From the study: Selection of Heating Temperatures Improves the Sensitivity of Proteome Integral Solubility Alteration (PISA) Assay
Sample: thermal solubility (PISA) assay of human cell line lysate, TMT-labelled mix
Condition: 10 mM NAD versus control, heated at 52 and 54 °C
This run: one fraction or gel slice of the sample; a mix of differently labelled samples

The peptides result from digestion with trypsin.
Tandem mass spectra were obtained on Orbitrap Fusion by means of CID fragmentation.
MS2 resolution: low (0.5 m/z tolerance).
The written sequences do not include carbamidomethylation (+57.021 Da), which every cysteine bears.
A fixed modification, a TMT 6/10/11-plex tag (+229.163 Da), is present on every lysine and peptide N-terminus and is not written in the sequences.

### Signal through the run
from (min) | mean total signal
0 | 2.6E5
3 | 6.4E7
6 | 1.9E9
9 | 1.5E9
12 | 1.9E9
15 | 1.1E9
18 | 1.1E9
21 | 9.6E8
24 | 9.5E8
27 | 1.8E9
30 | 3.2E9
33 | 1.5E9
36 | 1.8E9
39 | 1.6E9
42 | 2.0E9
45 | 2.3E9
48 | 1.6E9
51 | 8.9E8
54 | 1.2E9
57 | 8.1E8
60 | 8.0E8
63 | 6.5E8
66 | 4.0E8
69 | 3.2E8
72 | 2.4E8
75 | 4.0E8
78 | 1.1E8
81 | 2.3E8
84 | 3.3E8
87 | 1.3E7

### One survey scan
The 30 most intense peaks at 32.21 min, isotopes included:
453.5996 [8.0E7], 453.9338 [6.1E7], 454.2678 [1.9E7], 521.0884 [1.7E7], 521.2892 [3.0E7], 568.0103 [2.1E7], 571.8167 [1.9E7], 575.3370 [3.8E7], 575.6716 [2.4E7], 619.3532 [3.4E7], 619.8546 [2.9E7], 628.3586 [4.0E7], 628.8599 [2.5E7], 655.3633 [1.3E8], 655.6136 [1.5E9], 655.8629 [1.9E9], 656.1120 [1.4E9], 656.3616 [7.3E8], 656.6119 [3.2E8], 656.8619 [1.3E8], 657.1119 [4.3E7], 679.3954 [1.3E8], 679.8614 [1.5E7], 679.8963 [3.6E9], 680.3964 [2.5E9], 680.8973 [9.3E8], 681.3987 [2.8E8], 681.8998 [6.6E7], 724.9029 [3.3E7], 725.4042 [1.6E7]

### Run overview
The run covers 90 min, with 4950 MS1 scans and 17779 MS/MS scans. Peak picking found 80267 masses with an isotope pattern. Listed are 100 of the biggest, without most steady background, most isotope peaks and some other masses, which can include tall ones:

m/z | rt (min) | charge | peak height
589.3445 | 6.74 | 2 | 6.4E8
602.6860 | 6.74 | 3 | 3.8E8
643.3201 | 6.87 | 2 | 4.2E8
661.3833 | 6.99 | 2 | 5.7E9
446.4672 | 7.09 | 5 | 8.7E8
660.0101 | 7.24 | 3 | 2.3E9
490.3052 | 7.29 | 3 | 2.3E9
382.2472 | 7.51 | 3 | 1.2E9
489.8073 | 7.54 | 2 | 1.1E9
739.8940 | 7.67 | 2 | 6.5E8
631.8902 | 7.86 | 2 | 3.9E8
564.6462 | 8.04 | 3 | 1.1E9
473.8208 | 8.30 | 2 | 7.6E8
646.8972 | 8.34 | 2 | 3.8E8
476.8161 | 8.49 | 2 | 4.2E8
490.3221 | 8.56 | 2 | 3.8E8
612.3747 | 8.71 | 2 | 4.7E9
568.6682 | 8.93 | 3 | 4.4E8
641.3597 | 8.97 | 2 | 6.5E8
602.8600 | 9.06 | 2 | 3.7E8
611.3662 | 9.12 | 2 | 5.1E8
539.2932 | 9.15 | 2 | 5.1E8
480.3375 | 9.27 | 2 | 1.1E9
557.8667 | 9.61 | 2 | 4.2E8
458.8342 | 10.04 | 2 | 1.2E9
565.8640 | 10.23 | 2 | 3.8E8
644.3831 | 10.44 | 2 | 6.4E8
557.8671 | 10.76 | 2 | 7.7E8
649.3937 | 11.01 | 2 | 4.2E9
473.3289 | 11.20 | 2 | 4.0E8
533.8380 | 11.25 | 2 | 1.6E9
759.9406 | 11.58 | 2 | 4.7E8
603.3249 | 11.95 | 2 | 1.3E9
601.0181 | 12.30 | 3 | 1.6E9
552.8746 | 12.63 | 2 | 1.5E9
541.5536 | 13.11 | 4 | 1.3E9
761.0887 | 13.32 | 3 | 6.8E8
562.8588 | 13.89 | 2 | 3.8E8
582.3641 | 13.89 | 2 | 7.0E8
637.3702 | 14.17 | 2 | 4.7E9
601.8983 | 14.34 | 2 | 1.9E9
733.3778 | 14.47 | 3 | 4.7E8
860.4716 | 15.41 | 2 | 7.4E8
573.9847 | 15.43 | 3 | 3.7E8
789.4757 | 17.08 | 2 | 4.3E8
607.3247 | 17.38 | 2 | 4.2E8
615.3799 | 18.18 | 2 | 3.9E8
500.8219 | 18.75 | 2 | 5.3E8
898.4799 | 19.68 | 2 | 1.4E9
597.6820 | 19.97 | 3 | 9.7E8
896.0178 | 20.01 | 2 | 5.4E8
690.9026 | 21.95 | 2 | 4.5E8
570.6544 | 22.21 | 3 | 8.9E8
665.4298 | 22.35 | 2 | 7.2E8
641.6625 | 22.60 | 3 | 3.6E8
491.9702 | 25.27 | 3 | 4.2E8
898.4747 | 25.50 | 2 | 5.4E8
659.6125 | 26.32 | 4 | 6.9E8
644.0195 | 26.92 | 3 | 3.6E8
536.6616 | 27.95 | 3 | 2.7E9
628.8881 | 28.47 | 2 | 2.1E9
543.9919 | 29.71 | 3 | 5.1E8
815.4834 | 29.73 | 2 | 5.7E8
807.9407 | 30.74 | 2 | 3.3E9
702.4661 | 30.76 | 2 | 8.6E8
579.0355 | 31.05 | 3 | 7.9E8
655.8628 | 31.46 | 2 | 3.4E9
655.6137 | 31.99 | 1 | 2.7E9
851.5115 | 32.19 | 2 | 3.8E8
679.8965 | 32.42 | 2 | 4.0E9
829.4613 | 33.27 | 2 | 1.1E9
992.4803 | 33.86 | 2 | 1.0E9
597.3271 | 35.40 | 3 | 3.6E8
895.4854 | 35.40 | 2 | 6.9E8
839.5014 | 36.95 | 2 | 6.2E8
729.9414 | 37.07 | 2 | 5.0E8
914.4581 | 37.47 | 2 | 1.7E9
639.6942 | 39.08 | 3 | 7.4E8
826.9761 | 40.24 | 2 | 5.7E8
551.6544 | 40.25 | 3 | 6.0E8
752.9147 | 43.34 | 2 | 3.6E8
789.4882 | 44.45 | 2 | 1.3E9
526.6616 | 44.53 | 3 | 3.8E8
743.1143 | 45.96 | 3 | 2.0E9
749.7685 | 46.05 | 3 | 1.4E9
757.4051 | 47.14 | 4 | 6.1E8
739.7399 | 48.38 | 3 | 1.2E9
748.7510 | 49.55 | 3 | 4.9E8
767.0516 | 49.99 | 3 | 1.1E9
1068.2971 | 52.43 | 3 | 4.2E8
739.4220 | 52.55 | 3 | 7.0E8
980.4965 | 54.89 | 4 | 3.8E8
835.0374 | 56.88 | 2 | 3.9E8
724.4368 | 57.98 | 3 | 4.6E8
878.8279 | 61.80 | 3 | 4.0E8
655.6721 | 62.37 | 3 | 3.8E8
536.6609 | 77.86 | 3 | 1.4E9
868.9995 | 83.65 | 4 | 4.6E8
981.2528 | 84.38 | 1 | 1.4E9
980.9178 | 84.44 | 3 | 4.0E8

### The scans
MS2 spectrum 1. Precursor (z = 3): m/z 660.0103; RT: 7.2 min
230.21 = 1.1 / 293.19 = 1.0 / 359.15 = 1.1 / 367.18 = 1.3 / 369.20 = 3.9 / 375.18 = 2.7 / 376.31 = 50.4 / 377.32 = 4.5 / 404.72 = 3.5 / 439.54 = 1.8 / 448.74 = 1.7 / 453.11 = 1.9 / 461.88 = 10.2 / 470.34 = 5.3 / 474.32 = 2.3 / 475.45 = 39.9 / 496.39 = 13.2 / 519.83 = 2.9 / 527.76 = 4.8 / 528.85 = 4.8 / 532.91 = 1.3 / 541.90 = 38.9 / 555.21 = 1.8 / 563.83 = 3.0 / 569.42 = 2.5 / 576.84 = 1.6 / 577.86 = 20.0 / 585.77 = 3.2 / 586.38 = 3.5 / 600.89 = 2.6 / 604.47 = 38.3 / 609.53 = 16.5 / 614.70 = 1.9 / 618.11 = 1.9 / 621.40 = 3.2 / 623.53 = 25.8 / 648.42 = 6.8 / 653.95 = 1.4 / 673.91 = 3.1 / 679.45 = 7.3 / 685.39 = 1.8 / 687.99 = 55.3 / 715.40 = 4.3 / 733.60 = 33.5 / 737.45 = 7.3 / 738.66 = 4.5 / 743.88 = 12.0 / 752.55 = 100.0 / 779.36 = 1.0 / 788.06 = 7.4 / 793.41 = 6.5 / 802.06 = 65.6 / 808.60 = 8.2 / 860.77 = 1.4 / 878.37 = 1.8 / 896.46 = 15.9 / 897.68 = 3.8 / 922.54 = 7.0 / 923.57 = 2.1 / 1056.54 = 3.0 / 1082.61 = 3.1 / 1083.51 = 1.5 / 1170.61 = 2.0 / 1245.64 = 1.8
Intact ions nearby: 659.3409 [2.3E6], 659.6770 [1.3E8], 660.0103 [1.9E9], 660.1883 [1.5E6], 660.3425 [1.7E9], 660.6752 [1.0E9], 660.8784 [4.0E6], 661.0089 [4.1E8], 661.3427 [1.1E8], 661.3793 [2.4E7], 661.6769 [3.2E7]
Call: HELQANCYEEVK
Confidence: 0.99
Protein: Cofilin-1 (CFL1, P23528)
Fragment matches: y1 (376.31) | y2 (475.45) | y3 (604.47) | y4 (733.60) | y5 (896.46) | y6 (1056.54) | y6++ (528.85) | y7 (1170.61) | y7++ (585.77) | y8++ (621.40) | b2 (496.39) | b3 (609.53) | b4 (737.45) | b5 (808.60) | b5++ (404.72) | b6 (922.54) | b6++ (461.88) | b7 (1082.61) | b7++ (541.90) | b8 (1245.64) | b8++ (623.53) | b9++ (687.99) | b10++ (752.55) | b11++ (802.06) | y6-H2O++ (519.83) | y1 13C (377.32) | b6 13C (923.57) | b7 13C (1083.51)

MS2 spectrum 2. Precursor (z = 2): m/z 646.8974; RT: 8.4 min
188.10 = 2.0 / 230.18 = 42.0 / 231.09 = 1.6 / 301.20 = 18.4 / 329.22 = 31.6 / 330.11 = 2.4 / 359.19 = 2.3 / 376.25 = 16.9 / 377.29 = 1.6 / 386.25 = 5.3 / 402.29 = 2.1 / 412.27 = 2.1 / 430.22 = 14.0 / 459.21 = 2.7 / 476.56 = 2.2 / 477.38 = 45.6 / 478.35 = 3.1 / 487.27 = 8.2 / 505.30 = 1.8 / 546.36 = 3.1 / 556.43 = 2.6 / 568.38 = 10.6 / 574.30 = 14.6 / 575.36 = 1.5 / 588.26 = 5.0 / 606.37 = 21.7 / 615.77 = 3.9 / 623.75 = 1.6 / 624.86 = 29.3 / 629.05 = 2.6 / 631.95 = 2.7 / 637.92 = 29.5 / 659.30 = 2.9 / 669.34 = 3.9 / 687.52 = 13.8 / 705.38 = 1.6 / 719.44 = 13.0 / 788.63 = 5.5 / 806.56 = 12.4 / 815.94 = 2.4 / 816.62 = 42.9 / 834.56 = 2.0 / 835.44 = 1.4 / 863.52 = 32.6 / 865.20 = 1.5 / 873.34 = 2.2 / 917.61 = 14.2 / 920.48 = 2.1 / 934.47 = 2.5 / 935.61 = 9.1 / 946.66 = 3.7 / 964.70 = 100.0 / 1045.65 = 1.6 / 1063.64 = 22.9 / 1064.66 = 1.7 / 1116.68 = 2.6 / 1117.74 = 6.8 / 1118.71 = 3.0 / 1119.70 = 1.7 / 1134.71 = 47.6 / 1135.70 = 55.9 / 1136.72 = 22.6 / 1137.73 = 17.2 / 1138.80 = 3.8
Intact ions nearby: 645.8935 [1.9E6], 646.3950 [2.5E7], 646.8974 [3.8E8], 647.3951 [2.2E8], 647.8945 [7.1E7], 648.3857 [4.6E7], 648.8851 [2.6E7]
Call: VTGSLETK
Confidence: 0.99
Protein: Non-selective voltage-gated ion channel VDAC1 (VDAC1, P21796)
Fragment matches: y1 (376.25) | y2 (477.38) | y3 (606.37) | y4 (719.44) | y5 (806.56) | y6 (863.52) | y7 (964.70) | b1 (329.22) | b2 (430.22) | b3 (487.27) | b4 (574.30) | b5 (687.52) | b6 (816.62) | b7 (917.61) | y1-NH3 (359.19) | y3-H2O (588.26) | y7-H2O (946.66) | b2-H2O (412.27) | b4-H2O (556.43) | b5-H2O (669.34) | a1 (301.20) | a2 (402.29) | a4 (546.36) | prec-H2O++ (637.92) | y1 13C (377.29) | y2 13C (478.35) | b4 13C (575.36)

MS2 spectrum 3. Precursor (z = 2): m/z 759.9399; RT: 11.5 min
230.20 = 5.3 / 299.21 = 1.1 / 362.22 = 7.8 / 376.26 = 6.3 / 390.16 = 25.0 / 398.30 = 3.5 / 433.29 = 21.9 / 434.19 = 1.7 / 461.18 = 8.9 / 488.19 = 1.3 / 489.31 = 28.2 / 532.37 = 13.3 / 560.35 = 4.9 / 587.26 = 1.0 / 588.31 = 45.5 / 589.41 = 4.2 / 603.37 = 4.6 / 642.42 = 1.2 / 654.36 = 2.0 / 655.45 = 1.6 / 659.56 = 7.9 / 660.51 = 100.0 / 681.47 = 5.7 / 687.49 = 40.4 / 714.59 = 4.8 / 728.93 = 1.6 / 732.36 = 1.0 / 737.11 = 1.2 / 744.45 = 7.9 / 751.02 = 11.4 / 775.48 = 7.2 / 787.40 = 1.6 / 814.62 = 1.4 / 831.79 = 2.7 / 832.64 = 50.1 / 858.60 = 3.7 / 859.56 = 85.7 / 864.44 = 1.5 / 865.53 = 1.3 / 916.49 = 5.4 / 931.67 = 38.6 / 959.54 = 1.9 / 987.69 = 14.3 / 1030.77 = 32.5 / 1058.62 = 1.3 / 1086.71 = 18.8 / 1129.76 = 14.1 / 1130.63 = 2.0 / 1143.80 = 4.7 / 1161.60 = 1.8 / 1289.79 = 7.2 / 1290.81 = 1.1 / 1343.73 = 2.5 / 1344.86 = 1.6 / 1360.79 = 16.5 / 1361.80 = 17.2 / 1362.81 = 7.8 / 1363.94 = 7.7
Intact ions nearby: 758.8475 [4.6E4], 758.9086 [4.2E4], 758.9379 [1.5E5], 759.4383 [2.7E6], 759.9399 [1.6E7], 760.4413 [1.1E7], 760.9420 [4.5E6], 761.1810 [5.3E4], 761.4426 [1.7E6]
Call: CVVVGDGAVGK
Confidence: 0.99
Protein: Cell division control protein 42 homolog (CDC42, P60953) (or a close relative)
Fragment matches: y1 (376.26) | y2 (433.29) | y3 (532.37) | y4 (603.37) | y5 (660.51) | y6 (775.48) | y7 (832.64) | y8 (931.67) | y9 (1030.77) | y10 (1129.76) | b1 (390.16) | b2 (489.31) | b3 (588.31) | b4 (687.49) | b5 (744.45) | b6 (859.56) | b7 (916.49) | b8 (987.69) | b9 (1086.71) | b10 (1143.80) | a1 (362.22) | a2 (461.18) | a3 (560.35) | a4 (659.56) | prec-H2O++ (751.02) | y2 13C (434.19) | b3 13C (589.41) | y10 13C (1130.63)

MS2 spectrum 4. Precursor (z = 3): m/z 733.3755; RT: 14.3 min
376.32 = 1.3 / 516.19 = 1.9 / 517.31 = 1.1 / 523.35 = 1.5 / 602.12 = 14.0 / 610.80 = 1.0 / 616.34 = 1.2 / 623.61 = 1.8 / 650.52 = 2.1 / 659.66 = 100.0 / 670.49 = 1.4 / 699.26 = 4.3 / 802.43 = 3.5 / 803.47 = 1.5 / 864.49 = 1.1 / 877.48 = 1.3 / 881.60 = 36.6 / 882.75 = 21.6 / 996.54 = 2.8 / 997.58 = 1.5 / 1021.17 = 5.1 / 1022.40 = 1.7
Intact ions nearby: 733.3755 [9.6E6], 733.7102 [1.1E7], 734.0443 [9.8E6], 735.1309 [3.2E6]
Call: SEAVADREDDPNFFK
Confidence: 0.99
Protein: Glutamate dehydrogenase 1, mitochondrial (GLUD1, P00367)
Fragment matches: y1 (376.32) | y5 (881.60) | y6 (996.54) | b4 (616.34) | b6 (802.43) | b9++ (602.12) | b10++ (659.66) | b10-H2O++ (650.52) | b6 13C (803.47) | y5 13C (882.75) | y6 13C (997.58)

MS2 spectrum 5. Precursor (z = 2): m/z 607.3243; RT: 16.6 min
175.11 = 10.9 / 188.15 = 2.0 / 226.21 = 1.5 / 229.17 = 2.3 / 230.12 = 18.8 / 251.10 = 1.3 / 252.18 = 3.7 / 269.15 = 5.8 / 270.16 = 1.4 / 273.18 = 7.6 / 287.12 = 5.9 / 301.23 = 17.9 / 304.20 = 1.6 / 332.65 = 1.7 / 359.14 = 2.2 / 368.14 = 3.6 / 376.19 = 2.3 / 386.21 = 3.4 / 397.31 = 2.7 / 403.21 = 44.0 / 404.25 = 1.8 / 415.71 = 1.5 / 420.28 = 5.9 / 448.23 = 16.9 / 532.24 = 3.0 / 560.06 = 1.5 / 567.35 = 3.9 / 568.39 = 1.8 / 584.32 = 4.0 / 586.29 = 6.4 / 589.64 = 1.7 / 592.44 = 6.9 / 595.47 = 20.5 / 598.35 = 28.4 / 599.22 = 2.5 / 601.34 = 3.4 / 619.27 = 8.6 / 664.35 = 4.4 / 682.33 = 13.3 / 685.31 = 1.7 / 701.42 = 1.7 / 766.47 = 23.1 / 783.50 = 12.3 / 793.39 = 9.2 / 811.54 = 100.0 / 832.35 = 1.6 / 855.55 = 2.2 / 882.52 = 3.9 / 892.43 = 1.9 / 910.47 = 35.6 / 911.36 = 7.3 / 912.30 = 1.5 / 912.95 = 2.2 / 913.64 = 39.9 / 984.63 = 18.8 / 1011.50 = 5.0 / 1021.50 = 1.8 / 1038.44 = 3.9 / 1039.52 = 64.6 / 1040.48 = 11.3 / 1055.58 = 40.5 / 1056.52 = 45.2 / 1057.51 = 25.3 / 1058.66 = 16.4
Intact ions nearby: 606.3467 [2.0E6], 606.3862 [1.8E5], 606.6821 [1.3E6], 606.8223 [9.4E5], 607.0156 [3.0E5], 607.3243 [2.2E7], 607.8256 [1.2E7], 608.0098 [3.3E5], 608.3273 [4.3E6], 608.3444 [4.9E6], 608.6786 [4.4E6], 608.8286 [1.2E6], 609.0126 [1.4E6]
Call: AFFSEVER
Confidence: 0.99
Protein: Proliferation-associated protein 2G4 (PA2G4, Q9UQ80)
Fragment matches: y1 (175.11) | y2 (304.20) | y3 (403.21) | y4 (532.24) | y5 (619.27) | y6 (766.47) | y7 (913.64) | b1 (301.23) | b2 (448.23) | b3 (595.47) | b4 (682.33) | b5 (811.54) | b6 (910.47) | b7 (1039.52) | y2-NH3 (287.12) | y3-NH3 (386.21) | y5-H2O (601.34) | b4-H2O (664.35) | b5-H2O (793.39) | b6-H2O (892.43) | b7-H2O (1021.50) | a1 (273.18) | a2 (420.28) | a3 (567.35) | a5 (783.50) | a6 (882.52) | a7 (1011.50) | prec-H2O++ (598.35) | y3 13C (404.25) | b6 13C (911.36) | b7 13C (1040.48)

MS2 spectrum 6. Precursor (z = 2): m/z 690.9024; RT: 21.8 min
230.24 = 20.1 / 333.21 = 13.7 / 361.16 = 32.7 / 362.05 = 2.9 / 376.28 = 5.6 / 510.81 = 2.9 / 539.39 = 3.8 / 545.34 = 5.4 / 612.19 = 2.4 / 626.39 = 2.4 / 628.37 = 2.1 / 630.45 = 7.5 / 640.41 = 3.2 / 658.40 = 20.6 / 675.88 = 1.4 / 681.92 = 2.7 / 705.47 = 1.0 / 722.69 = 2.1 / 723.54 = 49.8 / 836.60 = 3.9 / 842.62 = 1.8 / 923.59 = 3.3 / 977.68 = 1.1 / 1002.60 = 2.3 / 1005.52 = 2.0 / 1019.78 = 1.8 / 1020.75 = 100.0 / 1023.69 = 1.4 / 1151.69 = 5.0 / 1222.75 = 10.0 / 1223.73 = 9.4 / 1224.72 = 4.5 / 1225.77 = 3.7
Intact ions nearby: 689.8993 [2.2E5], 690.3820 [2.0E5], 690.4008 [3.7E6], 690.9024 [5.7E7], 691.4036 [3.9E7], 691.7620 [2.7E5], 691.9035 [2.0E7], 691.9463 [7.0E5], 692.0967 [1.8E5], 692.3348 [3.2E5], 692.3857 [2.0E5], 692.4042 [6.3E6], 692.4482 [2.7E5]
Call: MPSLPSYK
Confidence: 0.99
Protein: Transketolase (TKT, P29401)
Fragment matches: y1 (376.28) | y2 (539.39) | y3 (626.39) | y4 (723.54) | y5 (836.60) | y6 (923.59) | y7 (1020.75) | y7++ (510.81) | b1 (361.16) | b3 (545.34) | b4 (658.40) | b6 (842.62) | b7 (1005.52) | y4-H2O (705.47) | y7-H2O (1002.60) | b4-H2O (640.41) | a1 (333.21) | a4 (630.45) | prec-H2O++ (681.92) | b1 13C (362.05)

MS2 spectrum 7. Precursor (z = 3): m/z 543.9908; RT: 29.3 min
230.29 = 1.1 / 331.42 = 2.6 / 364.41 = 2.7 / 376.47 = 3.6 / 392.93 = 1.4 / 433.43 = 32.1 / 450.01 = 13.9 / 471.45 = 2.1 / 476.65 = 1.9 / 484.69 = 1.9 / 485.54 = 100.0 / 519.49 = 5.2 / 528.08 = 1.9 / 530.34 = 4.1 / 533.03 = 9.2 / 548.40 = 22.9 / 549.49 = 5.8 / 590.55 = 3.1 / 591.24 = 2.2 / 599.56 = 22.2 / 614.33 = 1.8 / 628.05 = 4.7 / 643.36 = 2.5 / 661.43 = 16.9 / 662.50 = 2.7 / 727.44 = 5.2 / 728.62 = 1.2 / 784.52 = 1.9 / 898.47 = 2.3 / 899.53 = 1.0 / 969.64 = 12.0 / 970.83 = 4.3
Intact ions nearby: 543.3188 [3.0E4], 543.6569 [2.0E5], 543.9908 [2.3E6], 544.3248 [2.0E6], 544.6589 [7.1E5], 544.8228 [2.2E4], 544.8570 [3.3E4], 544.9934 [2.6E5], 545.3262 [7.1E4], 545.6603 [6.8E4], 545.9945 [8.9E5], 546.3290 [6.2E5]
Call: VVDALGNAIDGK
Confidence: 0.99
Protein: ATP synthase F(1) complex subunit alpha, mitochondrial (ATP5F1A, P25705)
Fragment matches: y1 (376.47) | y2 (433.43) | y3 (548.40) | y4 (661.43) | y4++ (331.42) | b5 (727.44) | b6 (784.52) | b7 (898.47) | b7++ (450.01) | b8 (969.64) | b8++ (485.54) | b10++ (599.56) | b11++ (628.05) | y3-H2O (530.34) | b9-H2O++ (533.03) | b10-H2O++ (590.55) | y3 13C (549.49) | y4 13C (662.50) | b5 13C (728.62) | b7 13C (899.53) | b8 13C (970.83)

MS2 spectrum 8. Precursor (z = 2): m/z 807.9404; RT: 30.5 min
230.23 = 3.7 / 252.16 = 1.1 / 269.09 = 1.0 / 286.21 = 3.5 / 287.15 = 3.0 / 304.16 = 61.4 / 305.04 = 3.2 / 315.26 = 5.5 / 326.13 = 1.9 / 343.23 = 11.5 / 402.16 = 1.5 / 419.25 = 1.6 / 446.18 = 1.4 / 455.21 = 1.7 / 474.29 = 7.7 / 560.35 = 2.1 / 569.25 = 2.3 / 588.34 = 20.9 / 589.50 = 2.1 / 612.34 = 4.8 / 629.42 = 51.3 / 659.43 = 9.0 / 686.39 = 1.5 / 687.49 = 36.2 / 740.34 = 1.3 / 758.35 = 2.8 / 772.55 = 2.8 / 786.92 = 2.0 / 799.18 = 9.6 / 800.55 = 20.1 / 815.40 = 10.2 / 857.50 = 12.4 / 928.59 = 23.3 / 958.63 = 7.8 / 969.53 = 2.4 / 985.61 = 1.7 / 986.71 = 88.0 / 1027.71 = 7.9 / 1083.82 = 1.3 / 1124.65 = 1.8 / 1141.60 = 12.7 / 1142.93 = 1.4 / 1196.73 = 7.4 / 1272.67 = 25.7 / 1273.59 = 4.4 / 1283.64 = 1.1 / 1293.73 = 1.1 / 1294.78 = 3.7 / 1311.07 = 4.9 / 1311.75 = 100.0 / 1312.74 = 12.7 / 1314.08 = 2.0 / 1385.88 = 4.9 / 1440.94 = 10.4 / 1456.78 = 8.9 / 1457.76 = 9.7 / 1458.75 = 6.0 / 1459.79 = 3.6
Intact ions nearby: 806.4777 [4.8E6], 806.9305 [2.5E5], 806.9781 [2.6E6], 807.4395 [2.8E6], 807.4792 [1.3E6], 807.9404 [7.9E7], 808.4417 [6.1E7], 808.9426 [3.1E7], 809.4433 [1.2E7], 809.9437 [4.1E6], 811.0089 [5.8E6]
Call: IMNVIGEPIDER
Confidence: 0.99
Protein: ATP synthase F(1) complex subunit beta, mitochondrial (ATP5F1B, P06576)
Fragment matches: y2 (304.16) | y3 (419.25) | y5 (629.42) | y6 (758.35) | y7 (815.40) | y8 (928.59) | y9 (1027.71) | y10 (1141.60) | y11 (1272.67) | b1 (343.23) | b2 (474.29) | b3 (588.34) | b4 (687.49) | b5 (800.55) | b6 (857.50) | b7 (986.71) | b9 (1196.73) | b10 (1311.75) | b11 (1440.94) | y2-H2O (286.21) | y5-NH3 (612.34) | b7-NH3 (969.53) | b10-H2O (1293.73) | b10-NH3 (1294.78) | a1 (315.26) | a3 (560.35) | a4 (659.43) | a5 (772.55) | a7 (958.63) | prec-H2O++ (799.18) | b3 13C (589.50) | y11 13C (1273.59) | b10 13C (1312.74)

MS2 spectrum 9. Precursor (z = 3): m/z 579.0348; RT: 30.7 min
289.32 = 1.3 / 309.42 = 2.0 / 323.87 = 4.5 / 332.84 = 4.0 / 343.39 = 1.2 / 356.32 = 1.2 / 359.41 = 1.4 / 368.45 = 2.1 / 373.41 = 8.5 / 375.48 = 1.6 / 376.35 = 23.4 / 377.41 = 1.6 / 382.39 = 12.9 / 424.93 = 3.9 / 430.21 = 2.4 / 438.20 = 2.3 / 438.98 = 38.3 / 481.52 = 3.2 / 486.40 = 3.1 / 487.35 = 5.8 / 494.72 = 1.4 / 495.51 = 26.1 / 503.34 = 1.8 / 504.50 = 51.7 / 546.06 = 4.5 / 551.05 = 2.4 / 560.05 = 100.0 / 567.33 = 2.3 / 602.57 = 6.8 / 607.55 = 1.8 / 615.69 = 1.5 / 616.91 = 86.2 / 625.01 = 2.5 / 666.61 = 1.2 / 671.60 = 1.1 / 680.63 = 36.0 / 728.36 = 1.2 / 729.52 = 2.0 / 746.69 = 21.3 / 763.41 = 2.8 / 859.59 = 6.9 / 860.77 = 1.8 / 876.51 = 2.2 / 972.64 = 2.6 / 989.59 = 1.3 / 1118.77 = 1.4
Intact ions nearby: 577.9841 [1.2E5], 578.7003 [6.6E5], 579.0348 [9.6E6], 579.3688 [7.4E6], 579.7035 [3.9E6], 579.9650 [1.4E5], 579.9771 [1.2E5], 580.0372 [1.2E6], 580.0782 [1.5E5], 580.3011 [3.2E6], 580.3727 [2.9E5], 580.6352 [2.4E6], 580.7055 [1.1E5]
Call: LPHSVLLEIQK
Confidence: 0.99
Protein: Phosphoserine aminotransferase (PSAT1, Q9Y617)
Fragment matches: y1 (376.35) | y2 (504.50) | y3++ (309.42) | y4 (746.69) | y5 (859.59) | y6 (972.64) | b4++ (332.84) | b5 (763.41) | b5++ (382.39) | b6 (876.51) | b6++ (438.98) | b7++ (495.51) | b8 (1118.77) | b8++ (560.05) | b10++ (680.63) | y4-NH3 (729.52) | b5-H2O++ (373.41) | b8-H2O++ (551.05) | y1 13C (377.41) | y5 13C (860.77)

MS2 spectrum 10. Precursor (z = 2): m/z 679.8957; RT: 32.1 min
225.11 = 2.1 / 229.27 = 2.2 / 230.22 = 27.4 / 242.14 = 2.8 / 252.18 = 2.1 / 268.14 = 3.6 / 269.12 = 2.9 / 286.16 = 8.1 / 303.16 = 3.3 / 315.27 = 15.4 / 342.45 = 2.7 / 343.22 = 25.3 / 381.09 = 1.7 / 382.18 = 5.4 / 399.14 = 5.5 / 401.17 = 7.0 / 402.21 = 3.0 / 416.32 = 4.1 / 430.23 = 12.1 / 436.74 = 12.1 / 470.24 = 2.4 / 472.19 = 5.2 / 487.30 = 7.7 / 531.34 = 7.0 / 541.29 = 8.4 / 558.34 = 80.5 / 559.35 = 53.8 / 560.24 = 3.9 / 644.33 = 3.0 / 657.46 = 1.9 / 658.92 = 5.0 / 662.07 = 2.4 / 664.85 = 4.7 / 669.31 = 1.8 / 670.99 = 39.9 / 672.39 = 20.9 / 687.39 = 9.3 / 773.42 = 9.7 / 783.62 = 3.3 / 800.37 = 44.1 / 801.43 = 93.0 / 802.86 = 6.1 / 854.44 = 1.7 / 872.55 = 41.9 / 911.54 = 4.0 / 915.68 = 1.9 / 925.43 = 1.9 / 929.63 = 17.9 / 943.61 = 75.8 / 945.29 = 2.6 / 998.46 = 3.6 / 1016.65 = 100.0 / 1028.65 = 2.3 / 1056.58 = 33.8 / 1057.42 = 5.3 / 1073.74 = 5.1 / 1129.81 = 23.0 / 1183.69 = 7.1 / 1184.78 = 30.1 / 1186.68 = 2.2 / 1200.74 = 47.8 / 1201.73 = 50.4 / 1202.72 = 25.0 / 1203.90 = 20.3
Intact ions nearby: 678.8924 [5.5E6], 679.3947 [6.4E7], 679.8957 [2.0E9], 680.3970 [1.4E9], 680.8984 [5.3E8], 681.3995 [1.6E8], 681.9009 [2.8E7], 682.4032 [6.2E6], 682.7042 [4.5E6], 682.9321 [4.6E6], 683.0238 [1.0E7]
Call: LSELEAALQR
Confidence: 0.99
Protein: Keratin, type II cytoskeletal 8 (KRT8, P05787) (or a close relative)
Fragment matches: y2 (303.16) | y3 (416.32) | y4 (487.30) | y5 (558.34) | y6 (687.39) | y7 (800.37) | y8 (929.63) | y9 (1016.65) | b1 (343.22) | b2 (430.23) | b4 (672.39) | b5 (801.43) | b6 (872.55) | b7 (943.61) | b8 (1056.58) | b9 (1184.78) | y2-NH3 (286.16) | y3-NH3 (399.14) | y4-NH3 (470.24) | y6-H2O (669.31) | y8-H2O (911.54) | y9-H2O (998.46) | b6-H2O (854.44) | b7-H2O (925.43) | a1 (315.27) | a3 (531.34) | a4 (644.33) | a5 (773.42) | a8 (1028.65) | b3-H2O or y5-NH3 (541.29) | prec-H2O++ (670.99) | b8 13C (1057.42)

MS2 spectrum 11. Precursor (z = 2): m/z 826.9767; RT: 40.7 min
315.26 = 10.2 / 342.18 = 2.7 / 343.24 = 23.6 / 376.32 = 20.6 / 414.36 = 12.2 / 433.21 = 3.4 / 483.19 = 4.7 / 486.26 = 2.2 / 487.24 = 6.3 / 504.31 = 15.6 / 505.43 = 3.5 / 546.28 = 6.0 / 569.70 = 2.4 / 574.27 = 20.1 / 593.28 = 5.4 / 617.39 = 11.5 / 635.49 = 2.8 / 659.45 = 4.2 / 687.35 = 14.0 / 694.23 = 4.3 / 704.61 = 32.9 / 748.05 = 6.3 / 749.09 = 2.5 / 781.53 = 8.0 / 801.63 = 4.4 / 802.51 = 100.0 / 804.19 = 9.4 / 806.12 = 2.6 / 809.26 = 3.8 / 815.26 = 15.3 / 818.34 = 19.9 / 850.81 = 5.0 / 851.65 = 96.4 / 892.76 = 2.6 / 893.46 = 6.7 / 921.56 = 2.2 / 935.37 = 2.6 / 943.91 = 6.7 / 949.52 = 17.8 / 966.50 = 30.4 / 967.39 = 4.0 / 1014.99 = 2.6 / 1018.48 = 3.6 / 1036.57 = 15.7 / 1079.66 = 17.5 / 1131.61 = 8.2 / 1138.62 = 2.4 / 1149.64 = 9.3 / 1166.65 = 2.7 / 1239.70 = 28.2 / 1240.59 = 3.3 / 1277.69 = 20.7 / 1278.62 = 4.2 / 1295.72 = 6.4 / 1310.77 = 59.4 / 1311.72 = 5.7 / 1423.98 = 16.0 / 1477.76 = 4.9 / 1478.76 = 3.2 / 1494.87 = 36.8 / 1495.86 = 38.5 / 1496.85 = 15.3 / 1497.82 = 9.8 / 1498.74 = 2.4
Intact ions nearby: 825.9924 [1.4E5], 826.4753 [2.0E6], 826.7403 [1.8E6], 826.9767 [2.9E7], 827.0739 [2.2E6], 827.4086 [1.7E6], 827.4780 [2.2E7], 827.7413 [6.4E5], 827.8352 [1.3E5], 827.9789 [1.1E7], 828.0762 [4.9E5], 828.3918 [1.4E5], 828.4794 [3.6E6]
Call: IACLDFSLQK
Confidence: 0.99
Protein: T-complex protein 1 subunit alpha (TCP1, P17987)
Fragment matches: y1 (376.32) | y2 (504.31) | y3 (617.39) | y4 (704.61) | y5 (851.65) | y6 (966.50) | y7 (1079.66) | y8 (1239.70) | y9 (1310.77) | b1 (343.24) | b2 (414.36) | b3 (574.27) | b4 (687.35) | b5 (802.51) | b6 (949.52) | b7 (1036.57) | b8 (1149.64) | b9 (1277.69) | y2-H2O (486.26) | y2-NH3 (487.24) | b7-H2O (1018.48) | b8-H2O (1131.61) | a1 (315.26) | a3 (546.28) | a4 (659.45) | a6 (921.56) | prec-H2O++ (818.34) | y2 13C (505.43) | y6 13C (967.39) | y8 13C (1240.59) | b9 13C (1278.62) | y9 13C (1311.72)

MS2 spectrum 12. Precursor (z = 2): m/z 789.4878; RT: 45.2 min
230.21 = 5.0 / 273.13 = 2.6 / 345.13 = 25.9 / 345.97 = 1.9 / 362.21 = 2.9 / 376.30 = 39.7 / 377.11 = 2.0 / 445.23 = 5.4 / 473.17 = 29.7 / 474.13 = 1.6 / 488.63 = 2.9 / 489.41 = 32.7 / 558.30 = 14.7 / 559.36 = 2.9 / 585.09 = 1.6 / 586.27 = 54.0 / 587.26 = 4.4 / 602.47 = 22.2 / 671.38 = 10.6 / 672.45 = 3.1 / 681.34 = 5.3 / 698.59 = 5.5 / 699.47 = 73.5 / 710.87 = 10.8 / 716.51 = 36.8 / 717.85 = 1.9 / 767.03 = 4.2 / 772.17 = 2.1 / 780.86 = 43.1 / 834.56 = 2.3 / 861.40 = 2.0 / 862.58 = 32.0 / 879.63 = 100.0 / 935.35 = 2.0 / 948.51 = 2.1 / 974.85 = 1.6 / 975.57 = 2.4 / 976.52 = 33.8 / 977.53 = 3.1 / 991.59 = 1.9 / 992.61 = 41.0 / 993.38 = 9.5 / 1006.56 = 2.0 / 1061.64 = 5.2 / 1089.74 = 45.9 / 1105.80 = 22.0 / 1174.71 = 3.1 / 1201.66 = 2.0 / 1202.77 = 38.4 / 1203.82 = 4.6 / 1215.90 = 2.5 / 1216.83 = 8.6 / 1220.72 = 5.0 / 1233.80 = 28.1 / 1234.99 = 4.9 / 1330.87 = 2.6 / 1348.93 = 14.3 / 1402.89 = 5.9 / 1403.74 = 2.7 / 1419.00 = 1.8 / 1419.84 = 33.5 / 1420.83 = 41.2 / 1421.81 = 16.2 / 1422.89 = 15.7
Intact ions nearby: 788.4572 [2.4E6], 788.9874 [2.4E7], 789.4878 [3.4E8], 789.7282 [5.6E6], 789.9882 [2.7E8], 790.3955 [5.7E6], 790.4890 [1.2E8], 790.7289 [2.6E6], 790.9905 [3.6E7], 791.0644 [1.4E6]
Call: DQLIYNLLK
Confidence: 0.99
Protein: L-lactate dehydrogenase A chain (LDHA, P00338)
Fragment matches: y1 (376.30) | y2 (489.41) | y3 (602.47) | y4 (716.51) | y5 (879.63) | y6 (992.61) | y7 (1105.80) | y8 (1233.80) | b1 (345.13) | b2 (473.17) | b3 (586.27) | b4 (699.47) | b5 (862.58) | b6 (976.52) | b7 (1089.74) | b8 (1202.77) | y4-H2O (698.59) | y6-NH3 (975.57) | y8-NH3 (1216.83) | b4-H2O (681.34) | a2 (445.23) | a3 (558.30) | a4 (671.38) | a5 (834.56) | a6 (948.51) | a7 (1061.64) | a8 (1174.71) | prec-H2O++ (780.86) | y1 13C (377.11) | b2 13C (474.13) | b3 13C (587.26) | b6 13C (977.53) | b8 13C (1203.82) | y8 13C (1234.99)

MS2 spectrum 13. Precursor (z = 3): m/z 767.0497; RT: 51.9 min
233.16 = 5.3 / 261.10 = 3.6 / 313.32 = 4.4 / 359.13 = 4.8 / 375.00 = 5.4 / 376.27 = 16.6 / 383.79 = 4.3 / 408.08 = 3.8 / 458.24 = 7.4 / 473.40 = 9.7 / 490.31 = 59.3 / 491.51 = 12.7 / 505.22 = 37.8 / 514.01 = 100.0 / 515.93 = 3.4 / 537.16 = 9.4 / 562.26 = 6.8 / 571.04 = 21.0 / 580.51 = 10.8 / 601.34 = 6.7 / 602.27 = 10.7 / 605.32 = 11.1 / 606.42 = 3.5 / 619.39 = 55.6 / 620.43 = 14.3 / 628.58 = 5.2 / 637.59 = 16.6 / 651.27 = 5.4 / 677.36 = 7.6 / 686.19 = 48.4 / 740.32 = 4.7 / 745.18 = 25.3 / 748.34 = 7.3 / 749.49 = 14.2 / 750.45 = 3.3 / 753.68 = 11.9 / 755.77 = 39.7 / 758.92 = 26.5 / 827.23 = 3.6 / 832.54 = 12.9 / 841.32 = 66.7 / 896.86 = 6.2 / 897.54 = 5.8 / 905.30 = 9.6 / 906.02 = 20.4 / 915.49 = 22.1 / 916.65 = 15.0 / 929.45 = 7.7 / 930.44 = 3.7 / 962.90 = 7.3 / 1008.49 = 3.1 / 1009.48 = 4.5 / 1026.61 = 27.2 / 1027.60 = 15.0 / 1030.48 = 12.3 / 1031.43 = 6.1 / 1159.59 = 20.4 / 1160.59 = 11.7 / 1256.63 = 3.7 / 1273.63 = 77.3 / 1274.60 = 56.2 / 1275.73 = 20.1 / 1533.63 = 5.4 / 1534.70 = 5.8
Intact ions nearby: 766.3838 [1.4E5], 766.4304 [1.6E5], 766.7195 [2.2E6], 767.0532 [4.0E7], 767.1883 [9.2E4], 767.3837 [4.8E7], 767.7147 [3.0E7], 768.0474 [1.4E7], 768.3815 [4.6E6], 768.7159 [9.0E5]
Call: IDFYFDENPYFENK
Confidence: 0.99
Protein: Protein SET (SET, Q01105) (or a close relative)
Fragment matches: y1 (376.27) | y2 (490.31) | y3 (619.39) | y4++ (383.79) | y5 (929.45) | y6 (1026.61) | y6++ (514.01) | y7++ (571.04) | b2 (458.24) | b3 (605.32) | b5 (915.49) | b6 (1030.48) | b7 (1159.59) | b7++ (580.51) | b8 (1273.63) | b8++ (637.59) | b9++ (686.19) | b10 (1533.63) | b11++ (841.32) | b12++ (905.30) | y2-NH3 (473.40) | y3-H2O (601.34) | y3-NH3 (602.27) | y4-NH3 (749.49) | y6-H2O (1008.49) | y6-NH3 (1009.48) | b5-H2O (897.54) | b8-NH3 (1256.63) | b3 13C (606.42) | y3 13C (620.43) | b5 13C (916.65) | y5 13C (930.44) | y6 13C (1027.60) | b6 13C (1031.43) | b7 13C (1160.59) | b8 13C (1274.60) | b10 13C (1534.70)

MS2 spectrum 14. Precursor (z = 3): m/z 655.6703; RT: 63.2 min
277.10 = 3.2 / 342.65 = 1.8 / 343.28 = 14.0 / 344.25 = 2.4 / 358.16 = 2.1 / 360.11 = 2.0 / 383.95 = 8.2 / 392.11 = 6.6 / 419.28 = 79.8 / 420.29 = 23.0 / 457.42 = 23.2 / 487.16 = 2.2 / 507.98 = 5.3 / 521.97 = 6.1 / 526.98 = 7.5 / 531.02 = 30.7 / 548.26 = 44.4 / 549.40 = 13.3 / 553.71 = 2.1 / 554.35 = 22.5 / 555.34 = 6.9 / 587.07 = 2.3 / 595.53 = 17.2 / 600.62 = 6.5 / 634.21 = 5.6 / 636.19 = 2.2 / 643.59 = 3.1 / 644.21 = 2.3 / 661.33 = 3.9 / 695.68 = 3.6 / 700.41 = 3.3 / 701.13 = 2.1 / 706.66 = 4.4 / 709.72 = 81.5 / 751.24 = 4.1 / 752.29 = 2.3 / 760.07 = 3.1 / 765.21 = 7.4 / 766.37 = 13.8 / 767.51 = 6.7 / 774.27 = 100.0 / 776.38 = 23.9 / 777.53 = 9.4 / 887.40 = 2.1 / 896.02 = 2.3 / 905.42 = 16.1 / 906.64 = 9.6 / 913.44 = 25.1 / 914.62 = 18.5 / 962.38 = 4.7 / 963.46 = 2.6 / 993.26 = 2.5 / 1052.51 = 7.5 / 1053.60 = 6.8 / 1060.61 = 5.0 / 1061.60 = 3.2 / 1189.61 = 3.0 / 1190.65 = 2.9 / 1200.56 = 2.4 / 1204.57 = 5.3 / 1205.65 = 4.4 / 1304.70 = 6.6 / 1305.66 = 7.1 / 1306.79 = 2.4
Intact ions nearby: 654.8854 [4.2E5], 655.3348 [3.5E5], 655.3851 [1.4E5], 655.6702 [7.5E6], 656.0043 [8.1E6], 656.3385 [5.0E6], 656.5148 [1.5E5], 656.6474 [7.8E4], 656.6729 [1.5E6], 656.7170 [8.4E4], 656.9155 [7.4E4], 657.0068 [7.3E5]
Call: IPNPDFFEDLEPFR
Confidence: 0.99
Protein: Calnexin (CANX, P27824)
Fragment matches: y3 (419.28) | y4 (548.26) | y5 (661.33) | y6 (776.38) | y7 (905.42) | y8 (1052.51) | y8++ (526.98) | b1 (343.28) | b3 (554.35) | b5 (766.37) | b5++ (383.95) | b6 (913.44) | b6++ (457.42) | b7 (1060.61) | b7++ (531.02) | b8 (1189.61) | b8++ (595.53) | b9 (1304.70) | b10++ (709.72) | b11++ (774.27) | b13++ (896.02) | b10-H2O++ (700.41) | y3 13C (420.29) | y4 13C (549.40) | b3 13C (555.34) | b5 13C (767.51) | y6 13C (777.53) | b6 13C (914.62) | b7 13C (1061.60)

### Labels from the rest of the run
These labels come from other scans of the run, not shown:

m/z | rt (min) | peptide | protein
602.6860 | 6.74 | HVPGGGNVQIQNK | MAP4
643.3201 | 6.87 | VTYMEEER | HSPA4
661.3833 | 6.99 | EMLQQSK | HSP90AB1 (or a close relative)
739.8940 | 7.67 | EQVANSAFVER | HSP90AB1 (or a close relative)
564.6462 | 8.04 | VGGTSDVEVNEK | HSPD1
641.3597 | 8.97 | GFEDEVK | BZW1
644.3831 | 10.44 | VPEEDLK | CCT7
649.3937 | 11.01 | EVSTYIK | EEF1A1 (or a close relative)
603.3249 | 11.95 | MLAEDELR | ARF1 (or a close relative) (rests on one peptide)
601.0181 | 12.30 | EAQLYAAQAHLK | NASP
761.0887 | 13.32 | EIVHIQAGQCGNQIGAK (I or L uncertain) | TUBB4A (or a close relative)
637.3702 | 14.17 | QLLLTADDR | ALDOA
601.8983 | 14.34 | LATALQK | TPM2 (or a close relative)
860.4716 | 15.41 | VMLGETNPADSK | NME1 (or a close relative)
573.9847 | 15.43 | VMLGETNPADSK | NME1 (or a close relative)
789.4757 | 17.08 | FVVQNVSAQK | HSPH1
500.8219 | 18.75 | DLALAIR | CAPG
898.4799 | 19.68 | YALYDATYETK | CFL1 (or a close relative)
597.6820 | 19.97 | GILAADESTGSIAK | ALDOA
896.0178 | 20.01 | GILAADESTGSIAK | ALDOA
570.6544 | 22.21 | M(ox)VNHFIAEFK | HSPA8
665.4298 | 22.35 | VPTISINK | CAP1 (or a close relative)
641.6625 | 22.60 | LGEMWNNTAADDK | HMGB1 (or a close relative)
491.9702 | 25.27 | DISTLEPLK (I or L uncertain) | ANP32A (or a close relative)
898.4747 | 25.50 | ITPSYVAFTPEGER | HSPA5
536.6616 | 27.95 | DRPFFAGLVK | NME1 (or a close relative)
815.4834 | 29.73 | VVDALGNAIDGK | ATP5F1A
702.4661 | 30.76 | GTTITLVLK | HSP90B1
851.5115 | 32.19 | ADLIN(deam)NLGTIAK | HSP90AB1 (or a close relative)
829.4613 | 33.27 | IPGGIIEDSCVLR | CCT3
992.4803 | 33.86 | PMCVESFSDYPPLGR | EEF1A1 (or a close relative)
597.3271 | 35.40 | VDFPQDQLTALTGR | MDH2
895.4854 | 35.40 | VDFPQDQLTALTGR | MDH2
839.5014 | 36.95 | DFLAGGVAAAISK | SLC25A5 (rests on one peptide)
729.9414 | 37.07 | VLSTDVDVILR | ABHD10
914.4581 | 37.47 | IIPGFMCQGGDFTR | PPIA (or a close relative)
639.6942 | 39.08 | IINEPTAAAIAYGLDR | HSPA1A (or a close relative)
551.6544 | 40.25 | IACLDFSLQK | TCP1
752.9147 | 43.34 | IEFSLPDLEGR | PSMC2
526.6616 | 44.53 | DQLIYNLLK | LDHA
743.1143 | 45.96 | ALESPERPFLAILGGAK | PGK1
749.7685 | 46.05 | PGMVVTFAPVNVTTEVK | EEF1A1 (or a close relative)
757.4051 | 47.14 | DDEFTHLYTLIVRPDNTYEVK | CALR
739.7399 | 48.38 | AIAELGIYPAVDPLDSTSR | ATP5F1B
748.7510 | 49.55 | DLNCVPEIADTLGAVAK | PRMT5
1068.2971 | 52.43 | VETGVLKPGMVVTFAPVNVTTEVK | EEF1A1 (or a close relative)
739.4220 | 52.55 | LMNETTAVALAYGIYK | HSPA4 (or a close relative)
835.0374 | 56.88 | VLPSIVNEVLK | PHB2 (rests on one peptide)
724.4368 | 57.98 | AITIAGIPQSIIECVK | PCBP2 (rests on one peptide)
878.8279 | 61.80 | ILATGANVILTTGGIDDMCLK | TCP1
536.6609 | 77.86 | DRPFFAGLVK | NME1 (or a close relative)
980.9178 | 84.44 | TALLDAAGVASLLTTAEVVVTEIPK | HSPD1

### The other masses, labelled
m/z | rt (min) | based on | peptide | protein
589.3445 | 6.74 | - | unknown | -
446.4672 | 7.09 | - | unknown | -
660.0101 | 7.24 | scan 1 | HELQANCYEEVK | CFL1
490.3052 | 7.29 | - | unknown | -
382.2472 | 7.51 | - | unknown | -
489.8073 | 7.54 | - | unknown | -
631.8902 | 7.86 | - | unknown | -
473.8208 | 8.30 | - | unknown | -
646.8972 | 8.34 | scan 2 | VTGSLETK | VDAC1
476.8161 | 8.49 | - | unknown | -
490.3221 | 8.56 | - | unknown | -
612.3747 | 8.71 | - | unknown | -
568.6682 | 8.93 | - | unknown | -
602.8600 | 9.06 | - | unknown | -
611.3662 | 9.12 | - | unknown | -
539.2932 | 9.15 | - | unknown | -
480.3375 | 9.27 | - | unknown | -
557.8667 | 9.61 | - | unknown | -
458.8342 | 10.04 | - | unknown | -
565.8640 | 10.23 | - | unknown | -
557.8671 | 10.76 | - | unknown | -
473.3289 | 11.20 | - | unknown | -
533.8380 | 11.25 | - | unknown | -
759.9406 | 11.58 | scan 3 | CVVVGDGAVGK | CDC42 (or a close relative)
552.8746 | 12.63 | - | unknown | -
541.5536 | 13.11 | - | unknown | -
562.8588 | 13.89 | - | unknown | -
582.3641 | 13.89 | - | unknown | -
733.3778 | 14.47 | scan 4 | SEAVADREDDPNFFK | GLUD1
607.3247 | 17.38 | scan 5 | AFFSEVER | PA2G4
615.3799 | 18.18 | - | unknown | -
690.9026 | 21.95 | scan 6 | MPSLPSYK | TKT
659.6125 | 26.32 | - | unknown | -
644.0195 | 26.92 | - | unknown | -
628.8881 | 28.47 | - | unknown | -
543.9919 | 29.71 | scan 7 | VVDALGNAIDGK | ATP5F1A
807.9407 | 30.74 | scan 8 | IMNVIGEPIDER | ATP5F1B
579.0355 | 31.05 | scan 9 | LPHSVLLEIQK | PSAT1
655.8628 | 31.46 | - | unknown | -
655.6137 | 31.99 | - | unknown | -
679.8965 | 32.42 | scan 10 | LSELEAALQR | KRT8 (or a close relative)
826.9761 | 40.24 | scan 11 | IACLDFSLQK | TCP1
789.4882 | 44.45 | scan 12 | DQLIYNLLK | LDHA
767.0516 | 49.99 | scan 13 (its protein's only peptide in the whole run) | IDFYFDENPYFENK | SET (or a close relative) (rests on one peptide)
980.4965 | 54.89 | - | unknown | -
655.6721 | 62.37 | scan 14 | IPNPDFFEDLEPFR | CANX
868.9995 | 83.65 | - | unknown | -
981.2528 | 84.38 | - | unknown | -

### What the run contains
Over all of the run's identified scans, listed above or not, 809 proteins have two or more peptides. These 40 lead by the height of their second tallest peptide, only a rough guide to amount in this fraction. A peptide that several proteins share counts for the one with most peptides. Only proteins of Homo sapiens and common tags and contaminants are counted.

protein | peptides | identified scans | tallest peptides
Elongation factor 1-alpha 1 (EEF1A1, P68104) (or a close relative) | 12 | 71 | 4.2E9 1.4E9 1.0E9
Cofilin-1 (CFL1, P23528) | 4 | 8 | 2.3E9 1.4E9 9.3E6
Keratin, type II cytoskeletal 8 (KRT8, P05787) | 9 | 68 | 4.0E9 1.3E9 2.6E8
ATP synthase F(1) complex subunit beta, mitochondrial (ATP5F1B, P06576) | 7 | 87 | 3.3E9 1.2E9 2.0E8
Fructose-bisphosphate aldolase A (ALDOA, P04075) | 7 | 42 | 4.7E9 9.7E8 2.0E8
Nucleoside diphosphate kinase A (NME1, P15531) | 8 | 64 | 2.7E9 7.4E8 5.8E7
Heat shock protein HSP 90-beta (HSP90AB1, P08238) | 15 | 51 | 5.7E9 6.5E8 3.8E8
Heat shock 70 kDa protein 4 (HSPA4, P34932) | 12 | 38 | 7.0E8 4.2E8 2.7E8
T-complex protein 1 subunit alpha (TCP1, P17987) | 7 | 53 | 6.0E8 4.0E8 1.1E8
60 kDa heat shock protein, mitochondrial (HSPD1, P10809) | 9 | 19 | 1.1E9 4.0E8 9.8E6
ATP synthase F(1) complex subunit alpha, mitochondrial (ATP5F1A, P25705) | 6 | 35 | 5.7E8 3.5E8 2.8E8
Calnexin (CANX, P27824) | 3 | 24 | 3.8E8 3.4E8 4.1E7
High mobility group protein B1 (HMGB1, P09429) (or a close relative) | 3 | 22 | 3.6E8 3.2E8 1.1E8
Palmitoyl-protein thioesterase ABHD10, mitochondrial (ABHD10, Q9NUJ1) | 2 | 13 | 5.0E8 2.9E8
Heat shock cognate 71 kDa protein (HSPA8, P11142) | 10 | 101 | 8.9E8 2.8E8 2.1E8
Adenylyl cyclase-associated protein 1 (CAP1, Q01518) | 7 | 15 | 7.2E8 2.8E8 1.5E8
Puromycin-sensitive aminopeptidase (NPEPPS, P55786) | 4 | 7 | 3.7E8 2.8E8 8.6E7
Tubulin alpha-1C chain (TUBA1C, Q9BQE3) | 11 | 22 | 3.3E8 2.5E8 6.1E7
Filamin-B (FLNB, O75369) | 14 | 29 | 2.9E8 2.4E8 2.2E8
Far upstream element-binding protein 2 (KHSRP, Q92945) | 5 | 13 | 3.2E8 2.4E8 1.8E8
Elongation factor 2 (EEF2, P13639) | 11 | 33 | 2.3E8 2.2E8 2.7E7
Endoplasmin (HSP90B1, P14625) | 4 | 5 | 8.6E8 2.1E8 2.9E7
Microtubule-associated protein 4 (MAP4, P27816) | 9 | 11 | 3.8E8 1.9E8 5.3E7
Macrophage-capping protein (CAPG, P40121) | 2 | 2 | 5.3E8 1.8E8
T-complex protein 1 subunit beta (CCT2, P78371) | 7 | 15 | 1.9E8 1.7E8 3.1E7
Profilin-1 (PFN1, P07737) | 5 | 7 | 3.1E8 1.6E8 1.8E7
X-ray repair cross-complementing protein 6 (XRCC6, P12956) | 5 | 27 | 2.1E8 1.4E8 4.1E7
Transketolase (TKT, P29401) | 8 | 14 | 4.5E8 1.4E8 5.2E7
Plastin-3 (PLS3, P13797) | 4 | 5 | 2.3E8 1.4E8 2.1E7
D-3-phosphoglycerate dehydrogenase (PHGDH, O43175) | 3 | 4 | 1.6E8 1.4E8 2.6E6
T-complex protein 1 subunit eta (CCT7, Q99832) | 5 | 36 | 6.4E8 1.3E8 5.2E6
Phosphoserine aminotransferase (PSAT1, Q9Y617) | 4 | 29 | 7.9E8 1.3E8 1.2E6
Fatty acid synthase (FASN, P49327) | 14 | 20 | 2.3E8 1.3E8 5.6E7
Leucine-rich PPR motif-containing protein, mitochondrial (LRPPRC, P42704) | 6 | 14 | 2.3E8 1.3E8 4.6E7
Vinculin (VCL, P18206) | 5 | 14 | 1.6E8 1.3E8 4.8E7
Sorbitol dehydrogenase (SORD, Q00796) | 2 | 5 | 1.3E8 1.3E8
Myosin-9 (MYH9, P35579) | 6 | 13 | 1.9E8 1.2E8 3.4E7
Heat shock protein 105 kDa (HSPH1, Q92598) | 9 | 12 | 4.3E8 1.2E8 8.1E7
Malate dehydrogenase, mitochondrial (MDH2, P40926) | 5 | 12 | 6.9E8 1.2E8 5.4E6
Transmembrane emp24 domain-containing protein 7 (TMED7, Q9Y3B3) (or a close relative) | 4 | 6 | 2.5E8 1.2E8 3.4E7